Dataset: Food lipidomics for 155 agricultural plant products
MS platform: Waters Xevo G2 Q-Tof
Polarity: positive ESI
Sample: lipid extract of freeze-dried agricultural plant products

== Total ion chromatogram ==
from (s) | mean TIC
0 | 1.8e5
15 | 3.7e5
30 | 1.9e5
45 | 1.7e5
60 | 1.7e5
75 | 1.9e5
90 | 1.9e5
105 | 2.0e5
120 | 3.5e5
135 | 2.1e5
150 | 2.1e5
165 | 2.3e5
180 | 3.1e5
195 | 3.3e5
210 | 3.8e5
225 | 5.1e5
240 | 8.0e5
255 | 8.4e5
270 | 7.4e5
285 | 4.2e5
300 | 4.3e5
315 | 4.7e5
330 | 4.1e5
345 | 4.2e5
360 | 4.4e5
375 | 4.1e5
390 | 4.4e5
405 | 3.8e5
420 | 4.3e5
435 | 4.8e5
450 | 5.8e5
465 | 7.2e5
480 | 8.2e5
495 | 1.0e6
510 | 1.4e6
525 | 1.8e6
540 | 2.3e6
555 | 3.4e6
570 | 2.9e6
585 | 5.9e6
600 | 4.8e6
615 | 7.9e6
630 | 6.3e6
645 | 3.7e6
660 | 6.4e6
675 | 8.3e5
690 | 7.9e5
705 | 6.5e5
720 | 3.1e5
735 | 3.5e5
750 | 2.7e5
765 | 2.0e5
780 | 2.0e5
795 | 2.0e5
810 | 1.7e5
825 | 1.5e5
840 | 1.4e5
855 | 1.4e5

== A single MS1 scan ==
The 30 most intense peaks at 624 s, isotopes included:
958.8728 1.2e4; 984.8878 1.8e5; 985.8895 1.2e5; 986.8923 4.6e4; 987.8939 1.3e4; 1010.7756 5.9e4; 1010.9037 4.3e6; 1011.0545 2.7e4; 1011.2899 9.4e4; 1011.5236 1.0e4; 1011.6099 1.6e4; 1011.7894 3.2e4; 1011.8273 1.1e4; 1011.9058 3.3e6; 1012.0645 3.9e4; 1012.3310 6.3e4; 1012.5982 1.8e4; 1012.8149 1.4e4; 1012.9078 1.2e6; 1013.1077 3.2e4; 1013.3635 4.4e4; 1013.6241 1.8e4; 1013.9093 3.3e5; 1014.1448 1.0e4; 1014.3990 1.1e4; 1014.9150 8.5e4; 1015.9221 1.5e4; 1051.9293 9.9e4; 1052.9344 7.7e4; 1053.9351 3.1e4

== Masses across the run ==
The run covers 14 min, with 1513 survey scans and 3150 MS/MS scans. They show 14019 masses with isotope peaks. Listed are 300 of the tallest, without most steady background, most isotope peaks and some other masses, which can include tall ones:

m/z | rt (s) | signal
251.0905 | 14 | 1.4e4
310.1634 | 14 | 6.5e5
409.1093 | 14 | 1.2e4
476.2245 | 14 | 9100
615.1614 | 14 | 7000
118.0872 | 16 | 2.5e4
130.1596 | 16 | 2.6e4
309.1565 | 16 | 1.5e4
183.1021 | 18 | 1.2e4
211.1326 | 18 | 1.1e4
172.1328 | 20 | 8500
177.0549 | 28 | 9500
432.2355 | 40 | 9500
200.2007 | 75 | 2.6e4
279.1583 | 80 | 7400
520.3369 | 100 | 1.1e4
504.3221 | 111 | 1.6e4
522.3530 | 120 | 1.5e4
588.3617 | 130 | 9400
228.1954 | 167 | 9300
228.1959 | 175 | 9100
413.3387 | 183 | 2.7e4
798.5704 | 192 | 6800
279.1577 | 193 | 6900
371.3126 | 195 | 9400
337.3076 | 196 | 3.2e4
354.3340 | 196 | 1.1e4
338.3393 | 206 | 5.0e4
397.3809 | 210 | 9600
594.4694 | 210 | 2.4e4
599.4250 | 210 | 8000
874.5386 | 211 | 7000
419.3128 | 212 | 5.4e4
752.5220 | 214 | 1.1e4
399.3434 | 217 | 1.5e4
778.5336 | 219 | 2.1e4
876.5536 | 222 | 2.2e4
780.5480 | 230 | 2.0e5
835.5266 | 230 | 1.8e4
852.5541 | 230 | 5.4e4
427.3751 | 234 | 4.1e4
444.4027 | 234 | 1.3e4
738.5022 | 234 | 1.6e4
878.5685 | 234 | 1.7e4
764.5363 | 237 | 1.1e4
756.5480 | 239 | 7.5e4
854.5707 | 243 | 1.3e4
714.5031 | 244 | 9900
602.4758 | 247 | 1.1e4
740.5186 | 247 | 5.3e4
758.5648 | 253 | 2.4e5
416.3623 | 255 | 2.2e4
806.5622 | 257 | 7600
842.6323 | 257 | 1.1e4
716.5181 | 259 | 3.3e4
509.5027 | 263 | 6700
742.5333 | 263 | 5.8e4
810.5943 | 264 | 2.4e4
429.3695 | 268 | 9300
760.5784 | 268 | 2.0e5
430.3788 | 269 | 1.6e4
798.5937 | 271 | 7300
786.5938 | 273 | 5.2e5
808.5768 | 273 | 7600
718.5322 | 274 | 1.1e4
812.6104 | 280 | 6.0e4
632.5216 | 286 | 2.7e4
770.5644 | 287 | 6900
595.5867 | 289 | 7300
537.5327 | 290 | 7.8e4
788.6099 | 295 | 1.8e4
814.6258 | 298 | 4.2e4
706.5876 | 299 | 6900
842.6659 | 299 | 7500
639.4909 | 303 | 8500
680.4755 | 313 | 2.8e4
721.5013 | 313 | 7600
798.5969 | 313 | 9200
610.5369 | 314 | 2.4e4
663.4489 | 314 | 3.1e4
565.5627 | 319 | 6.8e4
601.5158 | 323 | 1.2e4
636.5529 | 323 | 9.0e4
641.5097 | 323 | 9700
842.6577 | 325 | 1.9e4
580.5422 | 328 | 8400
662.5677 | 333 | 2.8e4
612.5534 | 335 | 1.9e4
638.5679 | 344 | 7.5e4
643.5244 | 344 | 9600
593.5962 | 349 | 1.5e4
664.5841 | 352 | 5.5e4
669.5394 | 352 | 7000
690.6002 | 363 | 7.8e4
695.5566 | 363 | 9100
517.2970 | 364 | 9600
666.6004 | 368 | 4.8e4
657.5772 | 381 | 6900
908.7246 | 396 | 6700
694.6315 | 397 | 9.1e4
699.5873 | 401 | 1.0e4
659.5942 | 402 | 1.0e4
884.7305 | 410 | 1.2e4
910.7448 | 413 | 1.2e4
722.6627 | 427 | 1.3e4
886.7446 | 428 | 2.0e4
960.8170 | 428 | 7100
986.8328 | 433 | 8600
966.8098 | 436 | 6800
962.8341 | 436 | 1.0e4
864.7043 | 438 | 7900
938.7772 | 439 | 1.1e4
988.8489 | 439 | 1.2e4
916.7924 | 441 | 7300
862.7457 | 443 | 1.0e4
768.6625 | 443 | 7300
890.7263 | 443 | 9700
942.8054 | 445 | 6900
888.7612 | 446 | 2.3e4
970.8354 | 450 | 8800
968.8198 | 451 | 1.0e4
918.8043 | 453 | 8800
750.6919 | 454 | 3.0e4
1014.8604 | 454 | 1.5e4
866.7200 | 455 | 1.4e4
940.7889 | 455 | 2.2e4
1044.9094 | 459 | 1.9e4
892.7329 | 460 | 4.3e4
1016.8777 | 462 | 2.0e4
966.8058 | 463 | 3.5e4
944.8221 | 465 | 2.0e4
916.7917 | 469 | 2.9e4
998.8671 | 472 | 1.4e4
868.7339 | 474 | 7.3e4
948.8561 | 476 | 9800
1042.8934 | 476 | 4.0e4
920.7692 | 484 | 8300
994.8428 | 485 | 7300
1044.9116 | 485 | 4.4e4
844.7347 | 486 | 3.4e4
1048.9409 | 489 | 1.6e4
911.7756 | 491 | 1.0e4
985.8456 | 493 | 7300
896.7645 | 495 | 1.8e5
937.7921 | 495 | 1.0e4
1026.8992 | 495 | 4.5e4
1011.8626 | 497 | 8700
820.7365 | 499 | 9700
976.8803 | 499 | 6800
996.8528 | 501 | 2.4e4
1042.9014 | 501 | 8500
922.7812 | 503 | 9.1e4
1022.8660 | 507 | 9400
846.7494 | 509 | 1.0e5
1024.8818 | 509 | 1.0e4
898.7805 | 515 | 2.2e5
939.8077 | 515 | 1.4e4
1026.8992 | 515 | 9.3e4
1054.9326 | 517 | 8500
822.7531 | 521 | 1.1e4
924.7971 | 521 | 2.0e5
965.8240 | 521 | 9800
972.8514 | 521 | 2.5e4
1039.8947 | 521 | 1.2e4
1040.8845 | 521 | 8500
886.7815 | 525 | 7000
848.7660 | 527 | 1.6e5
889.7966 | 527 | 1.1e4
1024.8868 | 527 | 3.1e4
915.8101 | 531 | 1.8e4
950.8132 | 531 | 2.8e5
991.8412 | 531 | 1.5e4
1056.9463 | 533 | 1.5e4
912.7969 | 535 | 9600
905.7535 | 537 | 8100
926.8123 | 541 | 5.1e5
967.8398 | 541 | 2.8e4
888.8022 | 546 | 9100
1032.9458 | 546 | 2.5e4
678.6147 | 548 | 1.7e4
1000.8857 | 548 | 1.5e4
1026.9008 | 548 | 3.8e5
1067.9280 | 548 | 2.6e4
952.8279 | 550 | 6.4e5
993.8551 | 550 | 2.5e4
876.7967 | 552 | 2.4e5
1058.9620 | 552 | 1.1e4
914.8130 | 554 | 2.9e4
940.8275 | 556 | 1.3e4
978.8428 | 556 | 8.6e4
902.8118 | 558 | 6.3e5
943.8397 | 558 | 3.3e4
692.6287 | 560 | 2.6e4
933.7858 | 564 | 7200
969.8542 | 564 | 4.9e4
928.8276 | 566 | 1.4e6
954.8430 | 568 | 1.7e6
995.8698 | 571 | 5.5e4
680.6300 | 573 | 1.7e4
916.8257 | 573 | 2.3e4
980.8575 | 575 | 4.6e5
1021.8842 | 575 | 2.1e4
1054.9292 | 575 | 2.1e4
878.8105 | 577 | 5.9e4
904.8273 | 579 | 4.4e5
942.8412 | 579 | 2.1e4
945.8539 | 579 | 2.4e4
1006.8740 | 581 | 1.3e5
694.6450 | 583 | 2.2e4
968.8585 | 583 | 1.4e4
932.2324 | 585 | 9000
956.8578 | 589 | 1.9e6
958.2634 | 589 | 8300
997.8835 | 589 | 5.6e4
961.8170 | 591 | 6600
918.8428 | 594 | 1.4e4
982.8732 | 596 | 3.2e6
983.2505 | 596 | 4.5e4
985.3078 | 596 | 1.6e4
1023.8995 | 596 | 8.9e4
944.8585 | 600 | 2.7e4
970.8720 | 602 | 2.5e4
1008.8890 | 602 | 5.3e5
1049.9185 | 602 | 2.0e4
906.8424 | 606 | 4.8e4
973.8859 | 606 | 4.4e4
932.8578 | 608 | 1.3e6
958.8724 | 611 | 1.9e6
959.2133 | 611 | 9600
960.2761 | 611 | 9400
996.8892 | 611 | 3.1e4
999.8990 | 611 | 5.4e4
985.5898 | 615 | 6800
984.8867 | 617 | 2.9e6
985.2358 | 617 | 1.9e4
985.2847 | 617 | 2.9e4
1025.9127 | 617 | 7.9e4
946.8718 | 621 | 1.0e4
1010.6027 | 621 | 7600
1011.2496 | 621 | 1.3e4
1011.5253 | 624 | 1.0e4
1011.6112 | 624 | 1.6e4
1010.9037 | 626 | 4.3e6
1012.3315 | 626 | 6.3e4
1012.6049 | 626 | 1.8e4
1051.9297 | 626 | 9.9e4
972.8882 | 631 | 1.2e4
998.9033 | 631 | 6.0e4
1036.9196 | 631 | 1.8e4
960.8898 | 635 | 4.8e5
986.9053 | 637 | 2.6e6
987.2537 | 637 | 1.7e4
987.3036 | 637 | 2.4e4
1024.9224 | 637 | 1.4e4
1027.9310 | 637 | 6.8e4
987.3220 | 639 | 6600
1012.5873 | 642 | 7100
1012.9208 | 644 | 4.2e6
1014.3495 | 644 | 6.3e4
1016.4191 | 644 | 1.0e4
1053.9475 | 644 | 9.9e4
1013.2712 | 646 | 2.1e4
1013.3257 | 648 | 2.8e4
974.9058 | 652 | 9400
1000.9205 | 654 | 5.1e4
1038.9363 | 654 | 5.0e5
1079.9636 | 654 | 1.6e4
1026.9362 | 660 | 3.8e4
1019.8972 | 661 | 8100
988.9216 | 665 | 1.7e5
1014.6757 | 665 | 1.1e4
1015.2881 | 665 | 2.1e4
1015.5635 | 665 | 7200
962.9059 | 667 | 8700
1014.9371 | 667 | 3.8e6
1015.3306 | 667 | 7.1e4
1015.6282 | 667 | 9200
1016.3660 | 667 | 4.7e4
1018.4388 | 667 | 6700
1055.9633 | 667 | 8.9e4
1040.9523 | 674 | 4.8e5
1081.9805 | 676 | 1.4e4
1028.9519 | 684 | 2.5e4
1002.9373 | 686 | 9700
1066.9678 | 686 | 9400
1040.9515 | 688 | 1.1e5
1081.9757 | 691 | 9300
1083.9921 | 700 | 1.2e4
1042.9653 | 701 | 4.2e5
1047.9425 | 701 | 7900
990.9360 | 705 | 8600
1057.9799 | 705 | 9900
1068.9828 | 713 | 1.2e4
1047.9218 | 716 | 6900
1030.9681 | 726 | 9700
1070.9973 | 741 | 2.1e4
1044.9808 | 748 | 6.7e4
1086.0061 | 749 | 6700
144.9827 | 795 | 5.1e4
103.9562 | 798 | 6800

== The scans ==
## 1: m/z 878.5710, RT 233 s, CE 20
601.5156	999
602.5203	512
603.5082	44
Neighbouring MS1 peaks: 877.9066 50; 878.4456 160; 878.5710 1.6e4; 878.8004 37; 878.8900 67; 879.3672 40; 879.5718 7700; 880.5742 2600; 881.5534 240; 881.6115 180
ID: phosphatidylinositol; PI 36:3; C45H81O13P; [M+NH4]+. Sum composition; the individual chains are not resolved.

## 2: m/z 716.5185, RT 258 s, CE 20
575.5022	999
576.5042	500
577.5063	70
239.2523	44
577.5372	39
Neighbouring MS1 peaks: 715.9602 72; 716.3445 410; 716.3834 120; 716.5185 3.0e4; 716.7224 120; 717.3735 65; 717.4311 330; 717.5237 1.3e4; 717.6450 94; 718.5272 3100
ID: PE 34:2, C39H74NO8P, [M+H]+; phosphatidylethanolamine by its class-specific fragments.
Fragment ions: 575.5022: C37H67O4+ (C2H8NO4P lost)

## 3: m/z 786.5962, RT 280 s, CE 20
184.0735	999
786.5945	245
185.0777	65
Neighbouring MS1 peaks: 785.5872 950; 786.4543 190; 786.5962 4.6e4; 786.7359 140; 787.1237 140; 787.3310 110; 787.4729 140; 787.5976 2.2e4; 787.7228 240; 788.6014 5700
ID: Lipid: PC 36:2 (C44H84NO8P, [M+H]+).
Fragment ions: 184.0735: C5H15NO4P+; 786.5945: precursor

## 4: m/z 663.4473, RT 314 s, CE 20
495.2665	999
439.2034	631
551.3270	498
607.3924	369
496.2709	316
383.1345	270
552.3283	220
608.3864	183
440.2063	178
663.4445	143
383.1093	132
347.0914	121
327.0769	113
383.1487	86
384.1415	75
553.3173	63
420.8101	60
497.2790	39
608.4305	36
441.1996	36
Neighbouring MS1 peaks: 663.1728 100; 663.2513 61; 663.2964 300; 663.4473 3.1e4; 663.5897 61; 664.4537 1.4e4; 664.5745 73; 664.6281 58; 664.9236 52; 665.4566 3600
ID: Level 2: Tris(2,4-di-tert-butylphenyl)phosphate | C42H63O4P | [M+H]+ | CC(C)(C)c1ccc(OP(=O)(Oc2ccc(C(C)(C)C)cc2C(C)(C)C)Oc2ccc(C(C)(C)C)cc2C(C)(C)C)c(C(C)(C)C)c1.
Fragment ions: 327.0769: C18H16O4P+; 439.2034: C26H32O4P+; 495.2665: C30H40O4P+ (C12H24 lost); 497.2790: C30H42O4P+ (C12H22 lost); 551.3270: C34H48O4P+ (C8H16 lost); 607.3924: C38H56O4P+ (C4H8 lost)

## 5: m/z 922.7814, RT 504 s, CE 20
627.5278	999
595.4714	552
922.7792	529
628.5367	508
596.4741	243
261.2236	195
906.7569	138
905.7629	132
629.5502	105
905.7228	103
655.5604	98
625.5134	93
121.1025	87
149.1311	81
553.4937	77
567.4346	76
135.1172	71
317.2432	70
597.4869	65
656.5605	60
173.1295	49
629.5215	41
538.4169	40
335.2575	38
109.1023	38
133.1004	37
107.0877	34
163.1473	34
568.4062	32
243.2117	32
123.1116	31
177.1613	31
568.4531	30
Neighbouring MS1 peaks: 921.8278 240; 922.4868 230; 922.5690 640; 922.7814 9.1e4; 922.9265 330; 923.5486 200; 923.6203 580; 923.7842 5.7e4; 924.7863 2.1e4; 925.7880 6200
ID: C59H100O6, [M+NH4]+: TG 56:7 or an isomer (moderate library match).
Fragment ions: 133.1004: C10H13+; 135.1172: C10H15+; 243.2117: C18H27+; 335.2575: C21H35O3+; 595.4714: C39H63O4+; 597.4869: C39H65O4+; 629.5502: C41H73O4+; 905.7629: C59H101O6+ (NH3 lost); 906.7569: C58H100NO6+ (CH4 lost); 922.7792: precursor

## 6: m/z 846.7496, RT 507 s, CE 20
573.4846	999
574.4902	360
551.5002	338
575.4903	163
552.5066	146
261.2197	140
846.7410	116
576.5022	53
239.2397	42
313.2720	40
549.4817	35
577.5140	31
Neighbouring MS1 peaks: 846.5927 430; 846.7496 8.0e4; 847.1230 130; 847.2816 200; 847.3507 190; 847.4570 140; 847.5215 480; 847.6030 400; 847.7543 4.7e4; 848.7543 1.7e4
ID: Level 3: TG 50:3 | C53H96O6 | [M+NH4]+.

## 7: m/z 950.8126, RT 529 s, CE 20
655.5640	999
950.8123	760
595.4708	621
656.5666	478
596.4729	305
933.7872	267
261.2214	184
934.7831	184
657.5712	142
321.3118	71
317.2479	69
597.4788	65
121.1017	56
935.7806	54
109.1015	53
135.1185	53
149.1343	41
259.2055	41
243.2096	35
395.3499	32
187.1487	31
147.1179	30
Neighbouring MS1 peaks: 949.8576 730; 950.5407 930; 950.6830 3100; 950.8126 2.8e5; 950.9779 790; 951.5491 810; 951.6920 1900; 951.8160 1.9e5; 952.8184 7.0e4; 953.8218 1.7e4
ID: triacylglycerol; TG 58:7; C61H104O6; [M+NH4]+.
Fragment ions: 109.1015: C8H13+; 121.1017: C9H13+; 259.2055: C18H27O+; 261.2214: C18H29O+; 317.2479: C21H33O2+; 595.4708: C39H63O4+; 655.5640: C43H75O4+; 933.7872: C61H105O6+ (NH3 lost); 934.7831: C60H104NO6+ (CH4 lost); 950.8123: precursor

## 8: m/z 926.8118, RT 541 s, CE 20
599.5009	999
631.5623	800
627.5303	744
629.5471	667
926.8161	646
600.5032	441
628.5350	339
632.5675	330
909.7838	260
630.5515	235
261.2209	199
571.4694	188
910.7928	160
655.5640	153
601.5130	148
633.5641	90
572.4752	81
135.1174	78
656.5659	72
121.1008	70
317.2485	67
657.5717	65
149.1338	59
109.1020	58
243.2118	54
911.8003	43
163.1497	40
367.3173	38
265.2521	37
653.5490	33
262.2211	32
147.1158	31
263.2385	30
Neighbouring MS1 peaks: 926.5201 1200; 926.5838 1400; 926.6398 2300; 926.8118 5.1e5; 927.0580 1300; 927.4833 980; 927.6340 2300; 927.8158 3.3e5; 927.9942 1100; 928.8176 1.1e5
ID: triacylglycerol; TG 56:5; C59H104O6; [M+NH4]+.
Fragment ions: 109.1020: C8H13+; 121.1008: C9H13+; 135.1174: C10H15+; 243.2118: C18H27+; 261.2209: C18H29O+; 317.2485: C21H33O2+; 571.4694: C37H63O4+; 599.5009: C39H67O4+; 655.5640: C43H75O4+; 926.8161: precursor

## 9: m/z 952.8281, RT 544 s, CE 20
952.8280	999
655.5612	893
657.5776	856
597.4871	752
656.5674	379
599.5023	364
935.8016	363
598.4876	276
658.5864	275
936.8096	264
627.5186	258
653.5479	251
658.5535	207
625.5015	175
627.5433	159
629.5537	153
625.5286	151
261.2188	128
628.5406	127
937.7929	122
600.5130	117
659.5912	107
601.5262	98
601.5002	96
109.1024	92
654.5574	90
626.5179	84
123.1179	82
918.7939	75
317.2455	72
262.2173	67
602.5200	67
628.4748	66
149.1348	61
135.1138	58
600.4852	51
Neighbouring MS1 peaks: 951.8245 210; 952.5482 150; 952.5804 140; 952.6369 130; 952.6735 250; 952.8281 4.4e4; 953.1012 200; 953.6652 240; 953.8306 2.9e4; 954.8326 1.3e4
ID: [M+NH4]+ of TG 58:6, C61H106O6 (rule-based lipid annotation).
Fragment ions: 262.2173: C17H28NO+; 597.4871: C39H65O4+; 599.5023: C39H67O4+; 600.5130: C39H68O4+•; 628.5406: C41H72O4+•; 629.5537: C41H73O4+; 653.5479: C43H73O4+; 654.5574: C43H74O4+•; 658.5535: C42H74O5+•; 658.5864: C43H78O4+•; 918.7939: C60H104NO5+; 935.8016: C61H107O6+ (NH3 lost); 936.8096: C61H108O6+•; 952.8280: precursor

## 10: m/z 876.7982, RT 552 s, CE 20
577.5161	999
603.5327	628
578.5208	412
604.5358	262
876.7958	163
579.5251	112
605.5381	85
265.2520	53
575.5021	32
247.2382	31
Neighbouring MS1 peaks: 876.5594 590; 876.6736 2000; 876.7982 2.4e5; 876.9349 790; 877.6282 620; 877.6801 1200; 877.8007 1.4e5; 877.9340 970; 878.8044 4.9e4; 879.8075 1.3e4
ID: Level 3: TG 52:2 | C55H102O6 | [M+NH4]+.
Fragment ions: 265.2520: C18H33O+; 603.5327: C39H71O4+; 876.7958: precursor

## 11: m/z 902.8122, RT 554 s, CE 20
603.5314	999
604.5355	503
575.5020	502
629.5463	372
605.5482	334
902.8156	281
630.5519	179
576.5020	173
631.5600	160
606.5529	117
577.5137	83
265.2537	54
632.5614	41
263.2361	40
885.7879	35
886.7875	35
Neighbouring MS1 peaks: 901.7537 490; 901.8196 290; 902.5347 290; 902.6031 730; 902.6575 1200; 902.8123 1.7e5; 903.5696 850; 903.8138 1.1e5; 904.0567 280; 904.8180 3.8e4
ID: triacylglycerol; TG 54:3; C57H104O6; [M+NH4]+.
Fragment ions: 265.2537: C18H33O+; 575.5020: C37H67O4+; 605.5482: C39H73O4+; 902.8156: precursor

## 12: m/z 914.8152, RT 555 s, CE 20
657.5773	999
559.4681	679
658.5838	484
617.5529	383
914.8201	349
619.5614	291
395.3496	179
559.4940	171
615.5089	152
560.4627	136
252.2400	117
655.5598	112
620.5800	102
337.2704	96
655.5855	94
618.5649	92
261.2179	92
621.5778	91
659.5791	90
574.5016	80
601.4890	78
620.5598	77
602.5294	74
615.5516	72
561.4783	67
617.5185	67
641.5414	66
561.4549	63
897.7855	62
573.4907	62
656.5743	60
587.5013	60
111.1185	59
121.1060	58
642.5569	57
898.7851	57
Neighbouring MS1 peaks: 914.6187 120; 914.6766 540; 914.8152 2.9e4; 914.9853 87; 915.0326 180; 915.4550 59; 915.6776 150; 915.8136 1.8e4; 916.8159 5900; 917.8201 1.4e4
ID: Level 3: TG 55:4 | C58H104O6 | [M+NH4]+.
Fragment ions: 559.4940: C33H67O6+; 573.4907: C37H65O4+; 574.5016: C33H68NO6+; 587.5013: C38H67O4+; 617.5529: C40H73O4+; 618.5649: C36H76NO6+; 620.5598: C39H74NO4+; 655.5855: C40H79O6+; 898.7851: C57H104NO6+ (CH4 lost); 914.8201: precursor

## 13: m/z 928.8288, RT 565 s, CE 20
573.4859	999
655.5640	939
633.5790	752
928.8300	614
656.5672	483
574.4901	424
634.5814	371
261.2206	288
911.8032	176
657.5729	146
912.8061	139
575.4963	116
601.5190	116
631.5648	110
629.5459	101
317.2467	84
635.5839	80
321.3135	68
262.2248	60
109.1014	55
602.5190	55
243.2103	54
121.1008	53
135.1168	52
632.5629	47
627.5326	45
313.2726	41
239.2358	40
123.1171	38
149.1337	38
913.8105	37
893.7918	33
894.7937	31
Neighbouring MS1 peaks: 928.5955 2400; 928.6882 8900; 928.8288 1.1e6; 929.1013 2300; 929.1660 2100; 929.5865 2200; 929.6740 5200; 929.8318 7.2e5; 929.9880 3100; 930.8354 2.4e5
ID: Lipid: TG 56:4 (C59H106O6, [M+NH4]+).
Fragment ions: 109.1014: C8H13+; 121.1008: C9H13+; 135.1168: C10H15+; 243.2103: C18H27+; 261.2206: C18H29O+; 313.2726: C19H37O3+; 317.2467: C21H33O2+; 573.4859: C37H65O4+; 601.5190: C39H69O4+; 627.5326: C41H71O4+; 631.5648: C41H75O4+; 632.5629: C40H74NO4+; 633.5790: C41H77O4+; 655.5640: C43H75O4+; 911.8032: C59H107O6+ (NH3 lost); 912.8061: C58H106NO6+ (CH4 lost); 928.8300: precursor

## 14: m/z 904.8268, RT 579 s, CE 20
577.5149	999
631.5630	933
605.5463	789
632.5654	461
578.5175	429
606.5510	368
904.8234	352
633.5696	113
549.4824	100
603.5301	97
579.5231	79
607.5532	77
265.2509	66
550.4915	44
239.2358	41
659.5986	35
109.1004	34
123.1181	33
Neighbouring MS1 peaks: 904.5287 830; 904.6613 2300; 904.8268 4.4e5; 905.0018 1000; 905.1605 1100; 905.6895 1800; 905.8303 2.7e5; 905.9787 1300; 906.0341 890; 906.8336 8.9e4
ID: Level 3: TG 54:2 | C57H106O6 | [M+NH4]+.
Fragment ions: 239.2358: C16H31O+; 631.5630: C41H75O4+; 904.8234: precursor

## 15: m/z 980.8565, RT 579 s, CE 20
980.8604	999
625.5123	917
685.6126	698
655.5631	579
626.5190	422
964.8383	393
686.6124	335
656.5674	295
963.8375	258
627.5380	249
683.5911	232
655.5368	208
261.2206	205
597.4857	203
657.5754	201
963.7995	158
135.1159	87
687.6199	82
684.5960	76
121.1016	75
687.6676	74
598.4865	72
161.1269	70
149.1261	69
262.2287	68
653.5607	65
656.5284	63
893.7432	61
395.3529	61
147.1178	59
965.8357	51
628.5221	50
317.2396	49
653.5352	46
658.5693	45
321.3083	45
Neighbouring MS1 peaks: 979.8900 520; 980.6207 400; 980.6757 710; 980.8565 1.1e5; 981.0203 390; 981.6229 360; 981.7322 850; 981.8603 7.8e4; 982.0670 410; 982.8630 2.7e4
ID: [M+NH4]+ of TG 60:6, C63H110O6 (rule-based lipid annotation).
Fragment ions: 121.1016: C9H13+; 135.1159: C10H15+; 147.1178: C11H15+; 261.2206: C18H29O+; 395.3529: C25H47O3+; 597.4857: C39H65O4+; 627.5380: C41H71O4+; 655.5631: C43H75O4+; 656.5284: C41H70NO5+; 685.6126: C45H81O4+; 963.8375: C63H111O6+ (NH3 lost); 980.8604: precursor

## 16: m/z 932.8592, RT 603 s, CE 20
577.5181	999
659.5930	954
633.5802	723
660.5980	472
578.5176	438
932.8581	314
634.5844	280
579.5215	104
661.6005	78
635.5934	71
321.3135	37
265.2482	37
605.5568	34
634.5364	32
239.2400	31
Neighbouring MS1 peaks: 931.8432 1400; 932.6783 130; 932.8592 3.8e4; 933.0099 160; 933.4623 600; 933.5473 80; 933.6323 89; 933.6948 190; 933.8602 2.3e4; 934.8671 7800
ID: Level 3: TG 56:2 | C59H110O6 | [M+NH4]+.
Fragment ions: 577.5181: C37H69O4+; 633.5802: C41H77O4+; 932.8581: precursor

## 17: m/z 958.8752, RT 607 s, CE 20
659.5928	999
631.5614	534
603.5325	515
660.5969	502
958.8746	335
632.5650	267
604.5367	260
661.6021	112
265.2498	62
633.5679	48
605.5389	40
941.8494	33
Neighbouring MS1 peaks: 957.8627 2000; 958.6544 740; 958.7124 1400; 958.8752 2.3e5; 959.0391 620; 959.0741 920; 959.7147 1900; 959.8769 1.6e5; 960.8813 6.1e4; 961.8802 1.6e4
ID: Level 3: TG 58:3 | C61H112O6 | [M+NH4]+.
Fragment ions: 603.5325: C39H71O4+; 958.8746: precursor

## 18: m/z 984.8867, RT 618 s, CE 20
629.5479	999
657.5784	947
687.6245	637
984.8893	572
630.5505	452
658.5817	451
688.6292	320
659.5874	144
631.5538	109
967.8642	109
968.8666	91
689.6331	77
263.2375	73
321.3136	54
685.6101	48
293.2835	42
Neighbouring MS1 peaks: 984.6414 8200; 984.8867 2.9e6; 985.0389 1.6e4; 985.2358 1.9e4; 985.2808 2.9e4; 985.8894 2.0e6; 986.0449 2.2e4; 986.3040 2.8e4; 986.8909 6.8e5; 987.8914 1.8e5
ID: triacylglycerol; TG 60:4; C63H114O6; [M+NH4]+. Sum composition; the individual chains are not resolved.
Fragment ions: 263.2375: C18H31O+; 293.2835: C20H37O+; 321.3136: C22H41O+; 629.5479: C41H73O4+; 657.5784: C43H77O4+; 685.6101: C45H81O4+; 967.8642: C63H115O6+ (NH3 lost); 968.8666: C62H114NO6+ (CH4 lost); 984.8893: precursor

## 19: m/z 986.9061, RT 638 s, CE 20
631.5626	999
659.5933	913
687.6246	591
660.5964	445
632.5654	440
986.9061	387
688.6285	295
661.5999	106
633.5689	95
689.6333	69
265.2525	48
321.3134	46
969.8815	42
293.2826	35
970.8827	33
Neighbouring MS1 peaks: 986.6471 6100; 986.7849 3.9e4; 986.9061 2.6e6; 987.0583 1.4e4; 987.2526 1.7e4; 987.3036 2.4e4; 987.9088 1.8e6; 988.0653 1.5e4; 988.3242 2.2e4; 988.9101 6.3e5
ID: Level 3: TG 60:3 | C63H116O6 | [M+NH4]+.
Fragment ions: 265.2525: C18H33O+; 969.8815: C63H117O6+ (NH3 lost); 986.9061: precursor

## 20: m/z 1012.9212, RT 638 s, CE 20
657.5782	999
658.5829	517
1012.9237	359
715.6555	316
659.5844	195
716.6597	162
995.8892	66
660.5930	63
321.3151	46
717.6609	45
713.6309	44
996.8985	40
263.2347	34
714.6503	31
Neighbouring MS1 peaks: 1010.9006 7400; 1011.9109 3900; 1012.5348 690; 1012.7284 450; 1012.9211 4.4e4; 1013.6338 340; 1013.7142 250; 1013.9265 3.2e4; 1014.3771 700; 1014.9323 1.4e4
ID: triacylglycerol; TG 62:4; C65H118O6; [M+NH4]+.
Fragment ions: 321.3151: C22H41O+; 657.5782: C43H77O4+; 660.5930: C42H78NO4+; 1012.9237: precursor

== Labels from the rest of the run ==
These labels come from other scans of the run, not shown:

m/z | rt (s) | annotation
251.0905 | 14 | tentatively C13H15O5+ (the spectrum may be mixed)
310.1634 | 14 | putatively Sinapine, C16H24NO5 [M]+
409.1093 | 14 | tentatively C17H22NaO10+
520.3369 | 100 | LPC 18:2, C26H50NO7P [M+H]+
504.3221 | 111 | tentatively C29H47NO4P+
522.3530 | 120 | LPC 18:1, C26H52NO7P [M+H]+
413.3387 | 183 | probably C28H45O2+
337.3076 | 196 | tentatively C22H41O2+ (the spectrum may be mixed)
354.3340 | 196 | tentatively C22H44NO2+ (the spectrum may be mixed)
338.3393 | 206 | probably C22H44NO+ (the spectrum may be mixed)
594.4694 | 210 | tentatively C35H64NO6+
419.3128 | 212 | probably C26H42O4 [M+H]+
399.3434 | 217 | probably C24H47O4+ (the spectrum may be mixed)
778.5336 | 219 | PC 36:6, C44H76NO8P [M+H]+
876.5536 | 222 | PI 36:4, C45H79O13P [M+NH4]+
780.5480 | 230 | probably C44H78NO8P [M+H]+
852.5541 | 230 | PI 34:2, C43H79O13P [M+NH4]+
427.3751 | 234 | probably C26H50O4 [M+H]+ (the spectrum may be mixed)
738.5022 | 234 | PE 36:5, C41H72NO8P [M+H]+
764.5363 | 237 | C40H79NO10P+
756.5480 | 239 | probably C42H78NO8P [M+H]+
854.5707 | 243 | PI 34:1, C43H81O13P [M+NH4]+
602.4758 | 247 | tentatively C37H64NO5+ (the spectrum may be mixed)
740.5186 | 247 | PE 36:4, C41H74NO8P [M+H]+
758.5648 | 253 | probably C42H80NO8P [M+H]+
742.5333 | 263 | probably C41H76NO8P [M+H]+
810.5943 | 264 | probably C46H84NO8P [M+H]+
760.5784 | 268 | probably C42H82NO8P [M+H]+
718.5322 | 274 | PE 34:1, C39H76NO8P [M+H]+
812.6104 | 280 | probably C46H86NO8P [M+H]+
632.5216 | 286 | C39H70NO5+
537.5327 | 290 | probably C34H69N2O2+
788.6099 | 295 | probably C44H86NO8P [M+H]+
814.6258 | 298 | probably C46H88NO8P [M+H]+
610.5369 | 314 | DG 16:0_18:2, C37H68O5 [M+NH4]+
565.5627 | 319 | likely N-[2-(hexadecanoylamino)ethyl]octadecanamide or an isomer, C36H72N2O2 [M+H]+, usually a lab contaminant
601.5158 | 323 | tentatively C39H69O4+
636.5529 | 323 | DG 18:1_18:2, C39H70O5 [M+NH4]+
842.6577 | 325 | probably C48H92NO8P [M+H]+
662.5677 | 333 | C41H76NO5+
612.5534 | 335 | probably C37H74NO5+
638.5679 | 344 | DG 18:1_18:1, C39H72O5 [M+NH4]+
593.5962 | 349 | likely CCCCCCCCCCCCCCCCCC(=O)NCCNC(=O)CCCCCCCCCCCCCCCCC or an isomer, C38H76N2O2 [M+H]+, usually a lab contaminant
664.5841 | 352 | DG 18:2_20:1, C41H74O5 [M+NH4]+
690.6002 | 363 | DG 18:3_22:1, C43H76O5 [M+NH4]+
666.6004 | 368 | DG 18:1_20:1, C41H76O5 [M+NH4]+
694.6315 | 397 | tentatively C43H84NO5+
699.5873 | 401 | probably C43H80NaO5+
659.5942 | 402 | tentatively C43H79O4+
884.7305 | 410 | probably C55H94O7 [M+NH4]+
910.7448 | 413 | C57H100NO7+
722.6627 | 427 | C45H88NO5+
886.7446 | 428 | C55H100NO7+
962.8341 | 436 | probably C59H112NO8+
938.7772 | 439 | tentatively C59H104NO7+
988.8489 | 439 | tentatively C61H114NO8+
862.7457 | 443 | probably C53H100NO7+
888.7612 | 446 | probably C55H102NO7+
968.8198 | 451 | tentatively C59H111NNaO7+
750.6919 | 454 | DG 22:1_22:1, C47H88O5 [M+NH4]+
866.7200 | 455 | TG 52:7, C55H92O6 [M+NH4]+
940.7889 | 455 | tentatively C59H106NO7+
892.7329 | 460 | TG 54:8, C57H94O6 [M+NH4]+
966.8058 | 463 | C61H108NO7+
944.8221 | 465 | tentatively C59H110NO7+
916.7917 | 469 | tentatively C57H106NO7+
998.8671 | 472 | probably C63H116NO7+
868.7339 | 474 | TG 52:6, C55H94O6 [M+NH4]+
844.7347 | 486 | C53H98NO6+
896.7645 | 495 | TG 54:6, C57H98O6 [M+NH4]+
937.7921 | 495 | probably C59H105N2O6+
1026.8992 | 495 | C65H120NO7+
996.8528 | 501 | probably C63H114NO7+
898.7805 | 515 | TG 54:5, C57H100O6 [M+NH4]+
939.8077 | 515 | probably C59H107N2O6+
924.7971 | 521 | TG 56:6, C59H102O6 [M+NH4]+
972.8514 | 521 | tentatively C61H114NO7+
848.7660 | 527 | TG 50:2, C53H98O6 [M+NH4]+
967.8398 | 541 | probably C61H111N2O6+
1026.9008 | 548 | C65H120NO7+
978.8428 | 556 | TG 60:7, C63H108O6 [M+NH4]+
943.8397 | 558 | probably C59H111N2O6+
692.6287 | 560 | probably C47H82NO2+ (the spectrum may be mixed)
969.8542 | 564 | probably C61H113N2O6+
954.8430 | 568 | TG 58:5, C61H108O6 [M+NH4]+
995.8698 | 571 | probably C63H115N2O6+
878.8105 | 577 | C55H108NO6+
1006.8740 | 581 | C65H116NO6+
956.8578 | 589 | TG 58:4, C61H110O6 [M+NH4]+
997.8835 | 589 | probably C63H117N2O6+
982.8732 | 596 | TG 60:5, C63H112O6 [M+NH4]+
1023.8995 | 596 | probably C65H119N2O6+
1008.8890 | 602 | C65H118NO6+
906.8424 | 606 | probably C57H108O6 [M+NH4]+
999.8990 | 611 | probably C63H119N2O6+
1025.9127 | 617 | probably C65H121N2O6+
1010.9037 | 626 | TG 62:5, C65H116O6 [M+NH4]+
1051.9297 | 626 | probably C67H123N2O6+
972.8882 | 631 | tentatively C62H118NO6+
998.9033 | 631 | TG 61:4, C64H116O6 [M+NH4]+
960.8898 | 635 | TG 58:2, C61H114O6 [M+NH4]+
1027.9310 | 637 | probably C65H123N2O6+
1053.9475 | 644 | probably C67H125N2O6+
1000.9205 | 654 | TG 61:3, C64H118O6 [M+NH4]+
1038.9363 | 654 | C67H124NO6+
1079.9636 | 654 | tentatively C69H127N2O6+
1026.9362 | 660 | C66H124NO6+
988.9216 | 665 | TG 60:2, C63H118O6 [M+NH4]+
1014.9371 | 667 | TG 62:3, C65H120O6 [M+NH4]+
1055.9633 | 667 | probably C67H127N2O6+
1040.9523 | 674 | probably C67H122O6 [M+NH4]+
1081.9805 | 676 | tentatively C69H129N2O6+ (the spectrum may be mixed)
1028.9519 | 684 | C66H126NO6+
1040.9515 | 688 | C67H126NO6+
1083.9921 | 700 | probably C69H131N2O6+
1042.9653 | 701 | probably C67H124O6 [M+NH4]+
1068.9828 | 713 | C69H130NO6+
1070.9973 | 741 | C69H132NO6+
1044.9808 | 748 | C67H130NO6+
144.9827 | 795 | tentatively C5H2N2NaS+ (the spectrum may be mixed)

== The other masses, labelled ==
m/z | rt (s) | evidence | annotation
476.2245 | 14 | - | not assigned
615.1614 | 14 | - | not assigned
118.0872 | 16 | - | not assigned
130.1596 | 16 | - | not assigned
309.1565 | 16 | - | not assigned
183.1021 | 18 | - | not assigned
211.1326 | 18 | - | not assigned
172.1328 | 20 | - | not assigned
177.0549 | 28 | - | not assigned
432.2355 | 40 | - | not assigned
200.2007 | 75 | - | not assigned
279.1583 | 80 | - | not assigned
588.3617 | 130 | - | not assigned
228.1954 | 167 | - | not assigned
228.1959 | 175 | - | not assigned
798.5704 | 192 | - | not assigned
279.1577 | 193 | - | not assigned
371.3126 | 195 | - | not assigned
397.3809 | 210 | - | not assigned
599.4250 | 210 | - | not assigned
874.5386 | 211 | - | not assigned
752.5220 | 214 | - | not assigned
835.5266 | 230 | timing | probably [M+H]+ of the molecule that gives 852.5541 (PI 34:2)
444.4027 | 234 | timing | probably [M+NH4]+ of the molecule that gives 427.3751 (C26H50O4)
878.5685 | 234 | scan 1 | PI 36:3, C45H81O13P [M+NH4]+
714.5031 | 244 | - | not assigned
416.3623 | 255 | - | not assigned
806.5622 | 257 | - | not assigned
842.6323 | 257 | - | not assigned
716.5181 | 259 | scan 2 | PE 34:2, C39H74NO8P [M+H]+
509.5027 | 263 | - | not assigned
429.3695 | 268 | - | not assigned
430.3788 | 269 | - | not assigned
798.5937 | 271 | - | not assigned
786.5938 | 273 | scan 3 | PC 36:2, C44H84NO8P [M+H]+
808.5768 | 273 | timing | probably [M+Na]+ of the molecule that gives 786.5938 (PC 36:2)
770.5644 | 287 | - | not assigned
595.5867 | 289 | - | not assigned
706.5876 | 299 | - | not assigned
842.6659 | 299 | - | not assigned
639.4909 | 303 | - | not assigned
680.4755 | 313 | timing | probably [M+NH4]+ of the molecule that gives 663.4489 (putatively Tris(2,4-di-tert-butylphenyl)phosphate), usually a lab contaminant
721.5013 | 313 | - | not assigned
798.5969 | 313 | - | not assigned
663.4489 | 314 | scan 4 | putatively Tris(2,4-di-tert-butylphenyl)phosphate, C42H63O4P [M+H]+, usually a lab contaminant
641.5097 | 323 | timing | probably [M+Na]+ of the molecule that gives 636.5529 (DG 18:1_18:2)
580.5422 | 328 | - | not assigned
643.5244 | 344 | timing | probably [M+Na]+ of the molecule that gives 638.5679 (DG 18:1_18:1)
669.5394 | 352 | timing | probably [M+Na]+ of the molecule that gives 664.5841 (DG 18:2_20:1)
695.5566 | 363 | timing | probably [M+Na]+ of the molecule that gives 690.6002 (DG 18:3_22:1)
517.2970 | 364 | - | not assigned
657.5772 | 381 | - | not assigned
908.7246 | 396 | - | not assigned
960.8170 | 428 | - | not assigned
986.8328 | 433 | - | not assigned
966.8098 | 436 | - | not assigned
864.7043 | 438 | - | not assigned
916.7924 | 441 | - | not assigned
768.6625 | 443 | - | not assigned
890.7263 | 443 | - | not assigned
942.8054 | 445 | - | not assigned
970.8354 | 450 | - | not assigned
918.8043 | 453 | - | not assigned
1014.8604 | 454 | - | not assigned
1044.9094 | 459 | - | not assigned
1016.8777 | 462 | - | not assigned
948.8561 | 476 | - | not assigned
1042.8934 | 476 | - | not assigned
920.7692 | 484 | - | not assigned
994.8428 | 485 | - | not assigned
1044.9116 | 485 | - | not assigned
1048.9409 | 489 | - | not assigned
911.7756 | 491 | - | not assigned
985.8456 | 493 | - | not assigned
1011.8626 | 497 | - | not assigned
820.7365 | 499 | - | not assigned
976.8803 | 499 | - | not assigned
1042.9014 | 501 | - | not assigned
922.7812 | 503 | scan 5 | tentatively TG 56:7 or an isomer, C59H100O6 [M+NH4]+
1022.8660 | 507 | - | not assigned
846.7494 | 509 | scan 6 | TG 50:3, C53H96O6 [M+NH4]+
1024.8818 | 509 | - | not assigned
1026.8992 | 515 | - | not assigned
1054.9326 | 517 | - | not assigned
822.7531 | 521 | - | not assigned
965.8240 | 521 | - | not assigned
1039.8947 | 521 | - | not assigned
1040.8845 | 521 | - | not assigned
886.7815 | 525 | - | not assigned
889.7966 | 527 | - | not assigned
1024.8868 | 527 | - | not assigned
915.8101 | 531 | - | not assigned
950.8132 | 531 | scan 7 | TG 58:7, C61H104O6 [M+NH4]+
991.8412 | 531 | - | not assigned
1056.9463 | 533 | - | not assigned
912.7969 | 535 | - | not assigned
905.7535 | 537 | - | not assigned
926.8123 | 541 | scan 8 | TG 56:5, C59H104O6 [M+NH4]+
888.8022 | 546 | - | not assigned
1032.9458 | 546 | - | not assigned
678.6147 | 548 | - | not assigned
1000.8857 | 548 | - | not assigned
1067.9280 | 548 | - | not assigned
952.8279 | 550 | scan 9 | TG 58:6, C61H106O6 [M+NH4]+
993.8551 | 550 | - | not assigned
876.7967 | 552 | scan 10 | TG 52:2, C55H102O6 [M+NH4]+
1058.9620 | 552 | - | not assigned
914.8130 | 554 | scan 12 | TG 55:4, C58H104O6 [M+NH4]+
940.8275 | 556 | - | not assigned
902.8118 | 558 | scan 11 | TG 54:3, C57H104O6 [M+NH4]+
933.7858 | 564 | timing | probably [M+Na]+ of the molecule that gives 928.8276 (TG 56:4)
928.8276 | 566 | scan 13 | TG 56:4, C59H106O6 [M+NH4]+
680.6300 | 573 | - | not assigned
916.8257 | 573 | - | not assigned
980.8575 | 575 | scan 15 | TG 60:6, C63H110O6 [M+NH4]+
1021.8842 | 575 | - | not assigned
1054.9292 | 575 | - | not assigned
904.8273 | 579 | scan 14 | TG 54:2, C57H106O6 [M+NH4]+
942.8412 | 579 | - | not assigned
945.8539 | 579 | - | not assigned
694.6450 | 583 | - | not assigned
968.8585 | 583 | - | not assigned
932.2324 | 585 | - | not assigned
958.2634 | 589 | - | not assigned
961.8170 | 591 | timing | probably [M+Na]+ of the molecule that gives 956.8578 (TG 58:4)
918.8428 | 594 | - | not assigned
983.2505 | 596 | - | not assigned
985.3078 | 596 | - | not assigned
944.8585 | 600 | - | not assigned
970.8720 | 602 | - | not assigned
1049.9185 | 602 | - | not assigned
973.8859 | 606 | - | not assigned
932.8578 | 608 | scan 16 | TG 56:2, C59H110O6 [M+NH4]+
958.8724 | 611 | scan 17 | TG 58:3, C61H112O6 [M+NH4]+
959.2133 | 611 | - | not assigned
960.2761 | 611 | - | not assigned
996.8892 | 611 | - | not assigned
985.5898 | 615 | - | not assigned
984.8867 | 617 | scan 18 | TG 60:4, C63H114O6 [M+NH4]+
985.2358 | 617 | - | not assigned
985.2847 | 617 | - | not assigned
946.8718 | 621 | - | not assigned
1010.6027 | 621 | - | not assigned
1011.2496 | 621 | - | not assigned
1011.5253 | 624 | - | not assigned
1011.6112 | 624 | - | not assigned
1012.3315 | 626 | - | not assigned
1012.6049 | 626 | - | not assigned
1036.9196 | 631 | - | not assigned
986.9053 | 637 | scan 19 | TG 60:3, C63H116O6 [M+NH4]+
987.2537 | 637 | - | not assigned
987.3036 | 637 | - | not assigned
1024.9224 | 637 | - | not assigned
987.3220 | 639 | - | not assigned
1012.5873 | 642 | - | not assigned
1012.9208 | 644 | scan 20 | TG 62:4, C65H118O6 [M+NH4]+
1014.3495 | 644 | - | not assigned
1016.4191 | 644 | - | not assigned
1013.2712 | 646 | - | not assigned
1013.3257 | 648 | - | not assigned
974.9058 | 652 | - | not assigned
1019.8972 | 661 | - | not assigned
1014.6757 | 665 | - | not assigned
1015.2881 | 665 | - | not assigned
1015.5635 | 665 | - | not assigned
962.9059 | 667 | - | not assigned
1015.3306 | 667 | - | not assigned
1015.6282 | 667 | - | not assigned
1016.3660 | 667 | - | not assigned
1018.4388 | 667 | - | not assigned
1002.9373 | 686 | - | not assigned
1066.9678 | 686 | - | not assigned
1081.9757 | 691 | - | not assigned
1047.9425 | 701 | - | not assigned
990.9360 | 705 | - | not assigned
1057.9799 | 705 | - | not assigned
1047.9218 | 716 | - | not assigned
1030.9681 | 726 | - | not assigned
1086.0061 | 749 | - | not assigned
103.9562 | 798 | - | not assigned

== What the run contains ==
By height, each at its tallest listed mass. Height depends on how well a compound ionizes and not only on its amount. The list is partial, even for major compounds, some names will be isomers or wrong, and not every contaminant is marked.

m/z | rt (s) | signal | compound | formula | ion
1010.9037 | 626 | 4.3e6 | TG 62:5 | C65H116O6 | [M+NH4]+
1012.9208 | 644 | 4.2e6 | TG 62:4 | C65H118O6 | [M+NH4]+
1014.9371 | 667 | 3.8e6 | TG 62:3 | C65H120O6 | [M+NH4]+
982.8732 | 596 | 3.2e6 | TG 60:5 | C63H112O6 | [M+NH4]+
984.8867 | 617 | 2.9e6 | TG 60:4 | C63H114O6 | [M+NH4]+
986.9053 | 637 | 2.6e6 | TG 60:3 | C63H116O6 | [M+NH4]+
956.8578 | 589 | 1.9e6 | TG 58:4 | C61H110O6 | [M+NH4]+
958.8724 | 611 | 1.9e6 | TG 58:3 | C61H112O6 | [M+NH4]+
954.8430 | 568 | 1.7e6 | TG 58:5 | C61H108O6 | [M+NH4]+
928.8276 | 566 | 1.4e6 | TG 56:4 | C59H106O6 | [M+NH4]+
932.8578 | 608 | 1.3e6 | TG 56:2 | C59H110O6 | [M+NH4]+
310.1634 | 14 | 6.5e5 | putatively Sinapine | C16H24NO5 | [M]+
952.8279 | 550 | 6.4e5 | TG 58:6 | C61H106O6 | [M+NH4]+
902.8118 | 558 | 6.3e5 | TG 54:3 | C57H104O6 | [M+NH4]+
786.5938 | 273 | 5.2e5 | PC 36:2 | C44H84NO8P | [M+H]+
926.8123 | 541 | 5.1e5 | TG 56:5 | C59H104O6 | [M+NH4]+
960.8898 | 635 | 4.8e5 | TG 58:2 | C61H114O6 | [M+NH4]+
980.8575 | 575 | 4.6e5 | TG 60:6 | C63H110O6 | [M+NH4]+
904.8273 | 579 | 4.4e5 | TG 54:2 | C57H106O6 | [M+NH4]+
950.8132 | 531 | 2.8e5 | TG 58:7 | C61H104O6 | [M+NH4]+
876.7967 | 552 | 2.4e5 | TG 52:2 | C55H102O6 | [M+NH4]+
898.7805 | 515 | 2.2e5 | TG 54:5 | C57H100O6 | [M+NH4]+
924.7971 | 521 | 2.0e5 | TG 56:6 | C59H102O6 | [M+NH4]+
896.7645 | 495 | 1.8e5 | TG 54:6 | C57H98O6 | [M+NH4]+
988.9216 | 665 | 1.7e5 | TG 60:2 | C63H118O6 | [M+NH4]+
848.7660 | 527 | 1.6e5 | TG 50:2 | C53H98O6 | [M+NH4]+
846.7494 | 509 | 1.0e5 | TG 50:3 | C53H96O6 | [M+NH4]+
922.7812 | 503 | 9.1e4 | tentatively TG 56:7 or an isomer | C59H100O6 | [M+NH4]+
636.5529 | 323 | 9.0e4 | DG 18:1_18:2 | C39H70O5 | [M+NH4]+
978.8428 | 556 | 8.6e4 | TG 60:7 | C63H108O6 | [M+NH4]+
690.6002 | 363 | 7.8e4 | DG 18:3_22:1 | C43H76O5 | [M+NH4]+
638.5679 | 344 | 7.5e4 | DG 18:1_18:1 | C39H72O5 | [M+NH4]+
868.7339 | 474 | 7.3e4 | TG 52:6 | C55H94O6 | [M+NH4]+
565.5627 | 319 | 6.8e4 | likely N-[2-(hexadecanoylamino)ethyl]octadecanamide or an isomer, usually a lab contaminant | C36H72N2O2 | [M+H]+
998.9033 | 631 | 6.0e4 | TG 61:4 | C64H116O6 | [M+NH4]+
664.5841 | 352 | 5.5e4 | DG 18:2_20:1 | C41H74O5 | [M+NH4]+
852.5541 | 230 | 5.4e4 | PI 34:2 | C43H79O13P | [M+NH4]+
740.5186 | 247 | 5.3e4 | PE 36:4 | C41H74NO8P | [M+H]+
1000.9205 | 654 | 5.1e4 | TG 61:3 | C64H118O6 | [M+NH4]+
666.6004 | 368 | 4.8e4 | DG 18:1_20:1 | C41H76O5 | [M+NH4]+
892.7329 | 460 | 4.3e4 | TG 54:8 | C57H94O6 | [M+NH4]+
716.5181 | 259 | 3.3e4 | PE 34:2 | C39H74NO8P | [M+H]+
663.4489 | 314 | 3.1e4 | putatively Tris(2,4-di-tert-butylphenyl)phosphate, usually a lab contaminant | C42H63O4P | [M+H]+
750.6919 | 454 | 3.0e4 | DG 22:1_22:1 | C47H88O5 | [M+NH4]+
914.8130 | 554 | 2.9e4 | TG 55:4 | C58H104O6 | [M+NH4]+
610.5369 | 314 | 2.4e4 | DG 16:0_18:2 | C37H68O5 | [M+NH4]+
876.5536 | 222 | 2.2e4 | PI 36:4 | C45H79O13P | [M+NH4]+
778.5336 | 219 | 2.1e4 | PC 36:6 | C44H76NO8P | [M+H]+
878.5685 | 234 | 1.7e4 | PI 36:3 | C45H81O13P | [M+NH4]+
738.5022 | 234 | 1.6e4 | PE 36:5 | C41H72NO8P | [M+H]+
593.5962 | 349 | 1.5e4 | likely CCCCCCCCCCCCCCCCCC(=O)NCCNC(=O)CCCCCCCCCCCCCCCCC or an isomer, usually a lab contaminant | C38H76N2O2 | [M+H]+
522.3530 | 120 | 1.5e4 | LPC 18:1 | C26H52NO7P | [M+H]+
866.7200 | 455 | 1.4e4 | TG 52:7 | C55H92O6 | [M+NH4]+
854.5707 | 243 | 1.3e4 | PI 34:1 | C43H81O13P | [M+NH4]+
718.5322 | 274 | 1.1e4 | PE 34:1 | C39H76NO8P | [M+H]+
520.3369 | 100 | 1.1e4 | LPC 18:2 | C26H50NO7P | [M+H]+